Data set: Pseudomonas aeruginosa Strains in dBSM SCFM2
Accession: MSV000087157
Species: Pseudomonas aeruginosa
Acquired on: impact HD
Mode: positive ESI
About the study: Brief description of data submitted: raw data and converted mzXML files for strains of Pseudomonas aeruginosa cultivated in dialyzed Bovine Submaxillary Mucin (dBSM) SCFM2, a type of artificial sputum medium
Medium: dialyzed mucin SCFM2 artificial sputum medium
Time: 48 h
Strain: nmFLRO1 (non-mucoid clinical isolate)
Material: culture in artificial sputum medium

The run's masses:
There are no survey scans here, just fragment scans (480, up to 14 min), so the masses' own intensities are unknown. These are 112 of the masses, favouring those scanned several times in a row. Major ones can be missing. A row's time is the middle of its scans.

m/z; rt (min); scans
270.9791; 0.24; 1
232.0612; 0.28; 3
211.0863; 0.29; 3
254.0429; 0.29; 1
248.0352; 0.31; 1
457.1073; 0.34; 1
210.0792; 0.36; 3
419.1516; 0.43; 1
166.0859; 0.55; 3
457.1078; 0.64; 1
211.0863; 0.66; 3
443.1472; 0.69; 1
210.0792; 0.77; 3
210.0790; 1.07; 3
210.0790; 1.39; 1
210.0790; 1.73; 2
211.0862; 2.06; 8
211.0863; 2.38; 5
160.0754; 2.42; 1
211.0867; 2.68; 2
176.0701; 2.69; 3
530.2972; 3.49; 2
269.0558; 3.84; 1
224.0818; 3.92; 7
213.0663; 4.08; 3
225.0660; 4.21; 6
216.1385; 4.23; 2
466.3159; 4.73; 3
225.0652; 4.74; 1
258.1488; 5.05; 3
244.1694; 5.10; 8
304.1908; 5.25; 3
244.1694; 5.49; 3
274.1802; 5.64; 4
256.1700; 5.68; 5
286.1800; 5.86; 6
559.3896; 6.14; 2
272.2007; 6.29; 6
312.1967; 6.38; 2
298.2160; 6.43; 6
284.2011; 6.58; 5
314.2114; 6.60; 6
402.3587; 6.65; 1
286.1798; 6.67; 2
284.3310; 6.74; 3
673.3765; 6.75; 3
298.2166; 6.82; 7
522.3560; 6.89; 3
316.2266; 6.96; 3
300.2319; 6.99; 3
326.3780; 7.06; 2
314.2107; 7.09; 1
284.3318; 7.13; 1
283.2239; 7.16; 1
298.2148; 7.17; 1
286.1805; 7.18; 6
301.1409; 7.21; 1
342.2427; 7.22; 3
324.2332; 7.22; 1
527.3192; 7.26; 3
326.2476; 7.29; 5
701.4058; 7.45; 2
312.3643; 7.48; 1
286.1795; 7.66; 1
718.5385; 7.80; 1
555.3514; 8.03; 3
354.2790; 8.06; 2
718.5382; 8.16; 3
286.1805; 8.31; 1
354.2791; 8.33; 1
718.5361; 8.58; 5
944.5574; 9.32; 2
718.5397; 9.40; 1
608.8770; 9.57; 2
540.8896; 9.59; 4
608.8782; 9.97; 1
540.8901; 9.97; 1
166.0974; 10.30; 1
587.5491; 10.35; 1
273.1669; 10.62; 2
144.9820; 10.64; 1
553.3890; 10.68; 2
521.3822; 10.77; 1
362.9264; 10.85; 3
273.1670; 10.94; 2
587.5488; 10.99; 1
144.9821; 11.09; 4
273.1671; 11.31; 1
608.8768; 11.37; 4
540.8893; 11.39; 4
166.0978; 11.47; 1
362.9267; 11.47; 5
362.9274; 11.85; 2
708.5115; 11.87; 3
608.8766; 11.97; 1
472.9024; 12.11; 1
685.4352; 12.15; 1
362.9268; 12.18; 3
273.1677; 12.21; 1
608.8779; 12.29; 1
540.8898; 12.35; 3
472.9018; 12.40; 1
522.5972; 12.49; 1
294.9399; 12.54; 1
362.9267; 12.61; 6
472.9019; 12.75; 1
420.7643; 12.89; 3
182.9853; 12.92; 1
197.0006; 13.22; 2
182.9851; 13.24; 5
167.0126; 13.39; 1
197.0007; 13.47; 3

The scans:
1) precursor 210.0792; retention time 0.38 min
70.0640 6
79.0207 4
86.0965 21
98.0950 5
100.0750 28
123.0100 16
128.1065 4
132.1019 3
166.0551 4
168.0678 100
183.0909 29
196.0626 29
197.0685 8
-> C7H15NO4S, seen as [M+H]+; assigned to 3[N-Morpholino]propane sulfonic acid, O=S(=O)(O)CCCN1CCOCC1. Estimated probability 0.96. Class: Oxazinanes.
Peaks: m/z 86.0965 C5H12N+; m/z 100.0750 C5H10NO+ methylene-morpholinium; m/z 123.0100 C3H7O3S+ (C4H9NO lost); m/z 168.0678 C5H14NO3S+ (C2H2O lost); m/z 196.0626 C6H14NO4S+ (CH2 lost)
Ranked candidates for C7H15NO4S [M+H]+: 3[N-Morpholino]propane sulfonic acid, O=S(=O)(O)CCCN1CCOCC1: 0.96; none of these: 0.04

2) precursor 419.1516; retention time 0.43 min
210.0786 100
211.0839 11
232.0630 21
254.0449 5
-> Comes out with scan 1, and the two masses fit one molecule, C7H15NO4S, as [M+H]+ there and [2M+H]+ here. [2M+H]+ of C7H15NO4S, probably 3[N-Morpholino]propane sulfonic acid, O=S(=O)(O)CCCN1CCOCC1. Another ion of the same compound would help confirm this. Estimated probability 0.77.
Peaks: m/z 210.0786 C7H16NO4S+

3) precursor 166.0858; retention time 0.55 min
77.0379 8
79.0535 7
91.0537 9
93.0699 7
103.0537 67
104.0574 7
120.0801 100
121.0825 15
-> Putatively Phenylalanine (C9H11NO2, [M+H]+): NC(Cc1ccccc1)C(=O)O. (Carboxylic acids and derivatives).
Peaks: m/z 79.0535 C6H7+ (*c1ccccc1); m/z 91.0537 C7H7+ benzyl/tropylium; m/z 93.0699 C7H9+ (*Cc1ccccc1); m/z 103.0537 C8H7+ (CH5NO2 lost); m/z 120.0801 C8H10N+ phenylalanine immonium

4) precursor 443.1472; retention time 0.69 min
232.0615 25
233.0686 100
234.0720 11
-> [2M+Na]+ of C13H10N2O, probably Pyocyanin, C[n+]1c2ccccc2nc2c([O-])cccc21. Estimated probability 0.83. Class: Diazanaphthalenes. Another ion of the same compound would help confirm this.
Peaks: m/z 233.0686 C13H10N2NaO+

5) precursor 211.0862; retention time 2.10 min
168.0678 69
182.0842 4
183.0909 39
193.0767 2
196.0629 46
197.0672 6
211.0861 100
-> Neutral formula C13H10N2O ([M+H]+); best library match Pyocyanin, SMILES Cn1c2cccc(=O)c-2nc2ccccc21. Compound class: Organoheterocyclic compounds > Diazanaphthalenes.
Peaks: m/z 168.0678 C11H8N2+•; m/z 183.0909 C12H11N2+ (CO lost); m/z 193.0767 C13H9N2+ (H2O lost); m/z 196.0629 C12H8N2O+•; m/z 211.0861 C13H11N2O+ precursor

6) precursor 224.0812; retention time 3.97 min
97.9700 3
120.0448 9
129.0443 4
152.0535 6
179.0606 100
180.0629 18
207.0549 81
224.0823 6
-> C13H9N3O, seen as [M+H]+; assigned to phenazine-1-carboxamide, NC(=O)c1cccc2nc3ccccc3nc12. Estimated probability 0.92. Class: Diazanaphthalenes.
Peaks: m/z 120.0448 C7H6NO+; m/z 179.0606 C12H7N2+ (CH3NO lost); m/z 207.0549 C13H7N2O+ (NH3 lost); m/z 224.0823 C13H10N3O+ precursor
Ranked candidates for C13H9N3O [M+H]+: phenazine-1-carboxamide, NC(=O)c1cccc2nc3ccccc3nc12: 0.92; none of these: 0.08

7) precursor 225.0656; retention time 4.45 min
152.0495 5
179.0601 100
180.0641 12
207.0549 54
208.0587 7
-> Putatively phenazine-1-carboxylic acid (C13H8N2O2, [M+H]+): O=C(O)c1cccc2nc3ccccc3nc12.
Peaks: m/z 152.0495 C11H6N+ (C2H3NO2 lost); m/z 179.0601 C12H7N2+ (CH2O2 lost); m/z 207.0549 C13H7N2O+ (H2O lost)

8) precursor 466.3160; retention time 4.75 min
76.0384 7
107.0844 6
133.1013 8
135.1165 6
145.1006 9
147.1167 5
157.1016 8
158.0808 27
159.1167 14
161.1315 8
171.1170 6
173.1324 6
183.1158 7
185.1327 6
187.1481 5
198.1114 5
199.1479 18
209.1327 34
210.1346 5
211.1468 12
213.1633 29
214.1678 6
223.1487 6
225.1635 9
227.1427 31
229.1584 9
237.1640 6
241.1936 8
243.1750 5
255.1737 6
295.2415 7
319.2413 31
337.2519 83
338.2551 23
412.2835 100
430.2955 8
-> C26H43NO6, seen as [M+H]+. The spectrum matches glycocholic acid, CC(CCC(=O)NCC(=O)O)C1CCC2C3C(O)CC4CC(O)CCC4(C)C3CC(O)C12C (MSI level 2). Compound class: Steroids and steroid derivatives.
Peaks: m/z 76.0384 C2H6NO2+; m/z 107.0844 C8H11+; m/z 133.1013 C10H13+; m/z 135.1165 C10H15+; m/z 145.1006 C11H13+; m/z 147.1167 C11H15+; m/z 157.1016 C12H13+; m/z 158.0808 C7H12NO3+ (*C(C)CCC(=O)NCC(=O)O); m/z 159.1167 C12H15+; m/z 161.1315 C12H17+; m/z 171.1170 C13H15+; m/z 173.1324 C13H17+; m/z 183.1158 C14H15+; m/z 185.1327 C14H17+; m/z 199.1479 C15H19+; m/z 209.1327 C16H17+; m/z 213.1633 C16H21+; m/z 223.1487 C17H19+; m/z 225.1635 C17H21+; m/z 227.1427 C16H19O+; m/z 229.1584 C16H21O+; m/z 237.1640 C18H21+; m/z 243.1750 C17H23O+; m/z 255.1737 C18H23O+; m/z 319.2413 C24H31+; m/z 337.2519 C24H33O+; m/z 412.2835 C26H38NO3+ (3 H2O lost); m/z 430.2955 C26H40NO4+ (2 H2O lost)

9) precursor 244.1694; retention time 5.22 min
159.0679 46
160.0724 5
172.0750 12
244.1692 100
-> C16H21NO, seen as [M+H]+; assigned to HHQ, CCCCCCCc1cc(=O)c2ccccc2[nH]1. Estimated probability 1.00.
Peaks: m/z 159.0679 C10H9NO+•; m/z 172.0750 C11H10NO+ (*CCc1cc(=O)c2ccccc2[nH]1); m/z 244.1692 C16H22NO+ precursor
Ranked candidates for C16H21NO [M+H]+: HHQ, CCCCCCCc1cc(=O)c2ccccc2[nH]1: 1.00; none of these: 0.00

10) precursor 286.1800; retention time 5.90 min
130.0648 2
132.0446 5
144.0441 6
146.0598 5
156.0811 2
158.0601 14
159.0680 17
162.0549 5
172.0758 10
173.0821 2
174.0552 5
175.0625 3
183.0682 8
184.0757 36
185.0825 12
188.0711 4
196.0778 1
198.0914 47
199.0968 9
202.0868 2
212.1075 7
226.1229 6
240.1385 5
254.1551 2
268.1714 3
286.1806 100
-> Level 2: C18H23NO2 | [M+H]+ | CCCCCC=CCc1c(C)c(O)c2ccccc2[n+]1[O-].
Peaks: m/z 130.0648 C9H8N+; m/z 132.0446 C8H6NO+; m/z 144.0441 C9H6NO+; m/z 146.0598 C9H8NO+; m/z 156.0811 C11H10N+; m/z 158.0601 C10H8NO+; m/z 159.0680 C10H9NO+•; m/z 162.0549 C9H8NO2+; m/z 172.0758 C11H10NO+; m/z 174.0552 C10H8NO2+ (*c1c(C)c(O)c2ccccc2[n+]1[O-]); m/z 183.0682 C12H9NO+•; m/z 184.0757 C12H10NO+; m/z 185.0825 C12H11NO+•; m/z 188.0711 C11H10NO2+ (*Cc1c(C)c(O)c2ccccc2[n+]1[O-]); m/z 198.0914 C13H12NO+ (C5H12O lost); m/z 202.0868 C12H12NO2+ (C6H12 lost); m/z 212.1075 C14H14NO+ (C4H10O lost); m/z 226.1229 C15H16NO+ (C3H8O lost); m/z 240.1385 C16H18NO+ (C2H6O lost); m/z 286.1806 C18H24NO2+ precursor

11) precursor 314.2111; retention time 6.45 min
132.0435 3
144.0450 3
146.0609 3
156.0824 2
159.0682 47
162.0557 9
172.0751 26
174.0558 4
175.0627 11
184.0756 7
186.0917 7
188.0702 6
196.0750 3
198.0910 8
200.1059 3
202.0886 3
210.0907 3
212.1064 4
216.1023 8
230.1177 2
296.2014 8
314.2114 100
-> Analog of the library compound (CCCCCC=CCc1c(C)c(O)c2ccccc2[n+]1[O-]); mass difference +28.0313, +C2H4. So [M+H]+ of C20H27NO2. The link is tentative.
Peaks: m/z 132.0435 C8H6NO+; m/z 144.0450 C9H6NO+; m/z 159.0682 C10H9NO+•; m/z 162.0557 C9H8NO2+; m/z 172.0751 C11H10NO+; m/z 175.0627 C10H9NO2+•; m/z 184.0756 C12H10NO+; m/z 186.0917 C12H12NO+; m/z 188.0702 C11H10NO2+; m/z 198.0910 C13H12NO+; m/z 200.1059 C13H14NO+; m/z 212.1064 C14H14NO+; m/z 216.1023 C13H14NO2+ (C7H14 lost); m/z 230.1177 C14H16NO2+ (C6H12 lost); m/z 296.2014 C20H26NO+ (H2O lost); m/z 314.2114 C20H28NO2+ precursor

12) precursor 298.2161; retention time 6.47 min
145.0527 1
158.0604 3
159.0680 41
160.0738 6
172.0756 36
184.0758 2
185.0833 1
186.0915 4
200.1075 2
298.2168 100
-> [M+H]+ of C20H27NO; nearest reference CCCCCCCCC=CCc1cc(=O)c2ccccc2[nH]1, or a close isomer. Chain isomers are possible.
Peaks: m/z 158.0604 C10H8NO+; m/z 159.0680 C10H9NO+•; m/z 172.0756 C11H10NO+; m/z 184.0758 C12H10NO+; m/z 186.0915 C12H12NO+; m/z 200.1075 C13H14NO+ (C7H14 lost); m/z 298.2168 C20H28NO+ precursor

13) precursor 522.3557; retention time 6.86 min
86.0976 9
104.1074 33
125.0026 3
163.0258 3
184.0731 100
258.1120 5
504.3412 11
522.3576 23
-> [M+H]+ of LPC 18:1, C26H52NO7P (rule-based lipid annotation).
Peaks: m/z 104.1074 C5H14NO+; m/z 184.0731 C5H15NO4P+; m/z 522.3576 C26H53NO7P+ precursor

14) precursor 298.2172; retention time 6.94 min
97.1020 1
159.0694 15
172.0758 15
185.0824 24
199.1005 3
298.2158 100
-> C20H28NO+; most likely C20H27NO as [M+H]+. No structure assigned. Estimated probability 0.96. Class: Quinolines and derivatives.
Peaks: m/z 97.1020 C7H13+; m/z 172.0758 C11H10NO+; m/z 185.0824 C12H11NO+•; m/z 298.2158 C20H28NO+ precursor
Ranked candidates for C20H27NO [M+H]+: 2-[(E)-undec-1-enyl]-1H-quinolin-4-one, CCCCCCCCCC=Cc1cc(O)c2ccccc2n1: 0.14; none of these: 0.86

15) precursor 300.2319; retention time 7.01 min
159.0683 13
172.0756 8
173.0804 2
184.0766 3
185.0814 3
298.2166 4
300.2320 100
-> [M+H]+ of C20H29NO; a weak lead is 2-Undecyl-4(1H)-quinolinone, CCCCCCCCCCCc1cc(=O)c2ccccc2[nH]1 or something close to it. Estimated probability 0.68. Class: Quinolines and derivatives.
Peaks: m/z 159.0683 C10H9NO+•; m/z 172.0756 C11H10NO+; m/z 300.2320 C20H30NO+ precursor

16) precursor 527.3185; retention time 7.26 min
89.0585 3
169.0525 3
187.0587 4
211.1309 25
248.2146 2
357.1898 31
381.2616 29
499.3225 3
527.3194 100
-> Likely Rha-C10-C10, CCCCCCCC(CC(=O)O)OC(=O)CC(CCCCCCC)OC1OC(C)C(O)C(O)C1O or a close isomer (C26H48O9, [M+Na]+). Estimated probability 0.80.
Peaks: m/z 211.1309 C10H20NaO3+; m/z 357.1898 C18H29O7+; m/z 381.2616 C20H38NaO5+; m/z 499.3225 C25H48NaO8+ (CO lost); m/z 527.3194 C26H48NaO9+ precursor

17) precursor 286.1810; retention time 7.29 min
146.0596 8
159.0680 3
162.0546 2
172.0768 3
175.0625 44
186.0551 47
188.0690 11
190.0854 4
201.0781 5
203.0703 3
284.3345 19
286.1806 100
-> C18H24NO2+; most likely C18H23NO2 as [M+H]+. No structure assigned. Estimated probability 0.96. Class: Quinolines and derivatives.
Peaks: m/z 146.0596 C9H8NO+; m/z 162.0546 C9H8NO2+; m/z 175.0625 C10H9NO2+•; m/z 186.0551 C11H8NO2+; m/z 190.0854 C11H12NO2+ (C7H12 lost); m/z 201.0781 C12H11NO2+•; m/z 286.1806 C18H24NO2+ precursor
Ranked candidates for C18H23NO2 [M+H]+: 1-hydroxy-2-(non-1-en-1-yl)quinolin-4-one, CCCCCCCC=Cc1cc(=O)c2ccccc2n1O: 0.25; CCCCCCCC=Cc1[nH]c2ccccc2c(=O)c1O (in silico): 0.09; none of these: 0.66

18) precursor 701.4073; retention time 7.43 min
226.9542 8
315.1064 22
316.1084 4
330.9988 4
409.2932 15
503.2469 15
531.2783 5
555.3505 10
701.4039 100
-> [M+Na]+ of C34H62O13; a weak lead is CCCCCCCCCC(CC(=O)O)OC(=O)CC(CCCCCCC)OC1OC(C)C(O)C(O)C1OC1OC(C)C(O)C(O)C1O or something close to it. Estimated probability 0.52. Class: Fatty Acyls.
Peaks: m/z 315.1064 C14H19O8+; m/z 555.3505 C28H52NaO9+; m/z 701.4039 C34H62NaO13+ precursor
Ranked candidates for C34H62O13 [M+Na]+: CCCCCCCCCC(CC(=O)O)OC(=O)CC(CCCCCCC)OC1OC(C)C(O)C(O)C1OC1OC(C)C(O)C(O)C1O: 0.38; none of these: 0.62

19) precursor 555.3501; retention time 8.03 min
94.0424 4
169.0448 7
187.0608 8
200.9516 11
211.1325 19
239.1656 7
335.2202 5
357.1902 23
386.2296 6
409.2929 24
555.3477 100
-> [M+Na]+ of C28H52O9; a weak lead is CCCCCCCCCC(CC(=O)O)OC(=O)CC(CCCCCCC)OC1OC(C)C(O)C(O)C1O or something close to it. Estimated probability 0.52. Class: Fatty Acyls.
Peaks: m/z 187.0608 C8H11O5+; m/z 211.1325 C12H19O3+; m/z 335.2202 C18H32NaO4+; m/z 357.1902 C18H29O7+; m/z 386.2296 C20H34O7+•; m/z 409.2929 C22H42NaO5+; m/z 555.3477 C28H52NaO9+ precursor
Ranked candidates for C28H52O9 [M+Na]+: CCCCCCCCCC(CC(=O)O)OC(=O)CC(CCCCCCC)OC1OC(C)C(O)C(O)C1O: 0.35; CCCCCCCCCC(CC(=O)OC(CCCCCCC)CC(=O)O)OC1OC(C)C(O)C(O)C1O: 0.05; none of these: 0.60

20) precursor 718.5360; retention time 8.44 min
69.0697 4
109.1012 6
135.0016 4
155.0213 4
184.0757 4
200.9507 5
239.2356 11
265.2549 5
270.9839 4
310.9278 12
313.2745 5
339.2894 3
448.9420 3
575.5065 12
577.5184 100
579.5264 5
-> Lipid: PE 34:1 (C39H76NO8P, [M+H]+). Only the total of carbons and double bonds is known.
Peaks: m/z 109.1012 C8H13+; m/z 239.2356 C16H31O+; m/z 313.2745 C19H37O3+; m/z 577.5184 C37H69O4+

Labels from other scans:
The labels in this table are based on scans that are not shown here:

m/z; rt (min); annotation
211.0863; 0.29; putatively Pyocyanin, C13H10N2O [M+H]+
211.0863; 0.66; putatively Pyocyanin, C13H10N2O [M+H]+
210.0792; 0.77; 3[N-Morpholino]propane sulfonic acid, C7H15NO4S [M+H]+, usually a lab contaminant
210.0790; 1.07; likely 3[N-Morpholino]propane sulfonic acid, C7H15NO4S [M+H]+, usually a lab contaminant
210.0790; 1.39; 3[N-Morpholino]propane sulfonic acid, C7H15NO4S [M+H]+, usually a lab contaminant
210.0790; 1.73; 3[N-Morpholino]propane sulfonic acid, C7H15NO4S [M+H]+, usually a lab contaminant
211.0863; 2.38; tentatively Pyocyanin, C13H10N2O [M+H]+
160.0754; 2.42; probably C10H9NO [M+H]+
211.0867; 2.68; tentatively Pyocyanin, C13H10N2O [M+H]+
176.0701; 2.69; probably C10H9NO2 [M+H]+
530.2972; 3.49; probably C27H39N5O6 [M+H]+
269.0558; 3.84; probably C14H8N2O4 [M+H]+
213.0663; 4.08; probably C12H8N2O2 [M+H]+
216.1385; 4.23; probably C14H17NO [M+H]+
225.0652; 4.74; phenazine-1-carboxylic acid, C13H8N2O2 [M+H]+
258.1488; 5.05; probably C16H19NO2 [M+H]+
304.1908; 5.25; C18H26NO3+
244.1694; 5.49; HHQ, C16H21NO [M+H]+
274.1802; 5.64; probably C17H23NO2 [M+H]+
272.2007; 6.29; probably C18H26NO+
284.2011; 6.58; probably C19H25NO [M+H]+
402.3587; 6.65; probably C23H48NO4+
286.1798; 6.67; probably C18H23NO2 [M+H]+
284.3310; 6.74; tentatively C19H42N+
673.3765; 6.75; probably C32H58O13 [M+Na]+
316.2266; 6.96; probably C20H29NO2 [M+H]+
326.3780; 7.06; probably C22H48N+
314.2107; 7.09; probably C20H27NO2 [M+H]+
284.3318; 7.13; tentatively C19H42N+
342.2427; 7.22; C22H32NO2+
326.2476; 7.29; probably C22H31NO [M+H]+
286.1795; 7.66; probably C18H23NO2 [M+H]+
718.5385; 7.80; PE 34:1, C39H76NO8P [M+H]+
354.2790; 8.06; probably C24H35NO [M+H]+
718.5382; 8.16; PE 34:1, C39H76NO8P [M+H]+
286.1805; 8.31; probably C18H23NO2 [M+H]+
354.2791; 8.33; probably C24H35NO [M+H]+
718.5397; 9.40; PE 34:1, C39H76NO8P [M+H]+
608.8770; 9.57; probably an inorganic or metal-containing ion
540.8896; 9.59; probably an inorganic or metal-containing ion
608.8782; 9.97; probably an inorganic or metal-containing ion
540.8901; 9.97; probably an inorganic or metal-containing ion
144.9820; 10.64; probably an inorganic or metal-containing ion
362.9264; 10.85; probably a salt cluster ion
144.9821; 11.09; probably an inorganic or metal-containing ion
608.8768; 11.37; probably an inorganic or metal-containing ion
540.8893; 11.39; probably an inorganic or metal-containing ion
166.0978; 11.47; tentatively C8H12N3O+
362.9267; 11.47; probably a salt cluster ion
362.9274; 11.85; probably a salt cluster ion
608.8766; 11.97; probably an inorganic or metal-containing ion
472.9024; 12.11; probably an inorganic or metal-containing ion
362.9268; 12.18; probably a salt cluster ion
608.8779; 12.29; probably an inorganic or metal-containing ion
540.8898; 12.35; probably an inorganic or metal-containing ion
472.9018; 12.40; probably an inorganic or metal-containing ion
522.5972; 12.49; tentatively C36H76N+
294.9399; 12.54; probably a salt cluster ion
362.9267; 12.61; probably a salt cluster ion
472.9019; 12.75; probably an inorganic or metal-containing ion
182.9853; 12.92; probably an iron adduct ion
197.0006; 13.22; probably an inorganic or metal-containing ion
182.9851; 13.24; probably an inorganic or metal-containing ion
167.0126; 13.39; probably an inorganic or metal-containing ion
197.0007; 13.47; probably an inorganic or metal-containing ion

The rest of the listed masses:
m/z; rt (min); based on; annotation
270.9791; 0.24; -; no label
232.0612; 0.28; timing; probably [M+Na]+ of the molecule that gives 210.0792 (3[N-Morpholino]propane sulfonic acid), usually a lab contaminant
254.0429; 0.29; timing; probably [M+2Na-H]+ of the molecule that gives 210.0792 (3[N-Morpholino]propane sulfonic acid), usually a lab contaminant
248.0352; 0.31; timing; probably [M+K]+ of the molecule that gives 210.0792 (3[N-Morpholino]propane sulfonic acid), usually a lab contaminant
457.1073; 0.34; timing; probably [2M+K]+ of the molecule that gives 210.0792 (3[N-Morpholino]propane sulfonic acid), usually a lab contaminant
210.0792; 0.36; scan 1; 3[N-Morpholino]propane sulfonic acid, C7H15NO4S [M+H]+, usually a lab contaminant
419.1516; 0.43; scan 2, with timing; probably [2M+H]+ of the molecule that gives 210.0792 (3[N-Morpholino]propane sulfonic acid), usually a lab contaminant
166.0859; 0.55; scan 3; putatively Phenylalanine, C9H11NO2 [M+H]+
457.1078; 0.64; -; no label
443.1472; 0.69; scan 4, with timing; probably [2M+Na]+ of the molecule that gives 211.0863 (putatively Pyocyanin)
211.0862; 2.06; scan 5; putatively Pyocyanin, C13H10N2O [M+H]+
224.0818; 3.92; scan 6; phenazine-1-carboxamide, C13H9N3O [M+H]+
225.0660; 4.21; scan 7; putatively phenazine-1-carboxylic acid, C13H8N2O2 [M+H]+
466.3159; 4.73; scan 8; putatively glycocholic acid, C26H43NO6 [M+H]+
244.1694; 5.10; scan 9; HHQ, C16H21NO [M+H]+
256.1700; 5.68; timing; probably [M+H-H2O]+ of the molecule that gives 274.1802 (C17H23NO2)
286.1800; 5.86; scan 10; putatively CCCCCC=CCc1c(C)c(O)c2ccccc2[n+]1[O-], C18H23NO2 [M+H]+
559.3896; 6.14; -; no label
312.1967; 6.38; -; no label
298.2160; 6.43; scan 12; tentatively CCCCCCCCC=CCc1cc(=O)c2ccccc2[nH]1 or an isomer, C20H27NO [M+H]+
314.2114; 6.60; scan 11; probably C20H27NO2 [M+H]+
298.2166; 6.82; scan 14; probably C20H27NO [M+H]+
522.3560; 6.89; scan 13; LPC 18:1, C26H52NO7P [M+H]+
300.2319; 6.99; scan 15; tentatively 2-Undecyl-4(1H)-quinolinone or an isomer, C20H29NO [M+H]+
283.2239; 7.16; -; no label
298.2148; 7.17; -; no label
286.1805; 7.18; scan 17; probably C18H23NO2 [M+H]+
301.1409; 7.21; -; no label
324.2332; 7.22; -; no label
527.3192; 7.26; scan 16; likely Rha-C10-C10 or an isomer, C26H48O9 [M+Na]+
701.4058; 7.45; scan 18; tentatively CCCCCCCCCC(CC(=O)O)OC(=O)CC(CCCCCCC)OC1OC(C)C(O)C(O)C1OC1OC(C)C(O)C(O)C1O or an isomer, C34H62O13 [M+Na]+
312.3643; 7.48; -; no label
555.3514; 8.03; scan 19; tentatively CCCCCCCCCC(CC(=O)O)OC(=O)CC(CCCCCCC)OC1OC(C)C(O)C(O)C1O or an isomer, C28H52O9 [M+Na]+
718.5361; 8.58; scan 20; PE 34:1, C39H76NO8P [M+H]+
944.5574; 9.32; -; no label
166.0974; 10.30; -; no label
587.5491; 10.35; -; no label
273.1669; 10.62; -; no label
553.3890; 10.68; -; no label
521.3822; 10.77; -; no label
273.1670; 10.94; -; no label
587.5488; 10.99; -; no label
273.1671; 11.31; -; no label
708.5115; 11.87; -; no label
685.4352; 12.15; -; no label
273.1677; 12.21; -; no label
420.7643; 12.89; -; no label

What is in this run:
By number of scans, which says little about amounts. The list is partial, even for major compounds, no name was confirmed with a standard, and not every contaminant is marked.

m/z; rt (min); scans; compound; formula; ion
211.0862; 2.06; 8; putatively Pyocyanin; C13H10N2O; [M+H]+
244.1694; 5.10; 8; HHQ; C16H21NO; [M+H]+
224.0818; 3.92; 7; phenazine-1-carboxamide; C13H9N3O; [M+H]+
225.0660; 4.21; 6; putatively phenazine-1-carboxylic acid; C13H8N2O2; [M+H]+
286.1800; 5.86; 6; putatively CCCCCC=CCc1c(C)c(O)c2ccccc2[n+]1[O-]; C18H23NO2; [M+H]+
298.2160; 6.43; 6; tentatively CCCCCCCCC=CCc1cc(=O)c2ccccc2[nH]1 or an isomer; C20H27NO; [M+H]+
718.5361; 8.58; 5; PE 34:1; C39H76NO8P; [M+H]+
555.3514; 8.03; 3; tentatively CCCCCCCCCC(CC(=O)O)OC(=O)CC(CCCCCCC)OC1OC(C)C(O)C(O)C1O or an isomer; C28H52O9; [M+Na]+
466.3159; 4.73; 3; putatively glycocholic acid; C26H43NO6; [M+H]+
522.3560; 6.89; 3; LPC 18:1; C26H52NO7P; [M+H]+
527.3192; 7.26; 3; likely Rha-C10-C10 or an isomer; C26H48O9; [M+Na]+
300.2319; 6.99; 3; tentatively 2-Undecyl-4(1H)-quinolinone or an isomer; C20H29NO; [M+H]+
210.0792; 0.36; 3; 3[N-Morpholino]propane sulfonic acid, usually a lab contaminant; C7H15NO4S; [M+H]+
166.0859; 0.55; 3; putatively Phenylalanine; C9H11NO2; [M+H]+
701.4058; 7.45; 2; tentatively CCCCCCCCCC(CC(=O)O)OC(=O)CC(CCCCCCC)OC1OC(C)C(O)C(O)C1OC1OC(C)C(O)C(O)C1O or an isomer; C34H62O13; [M+Na]+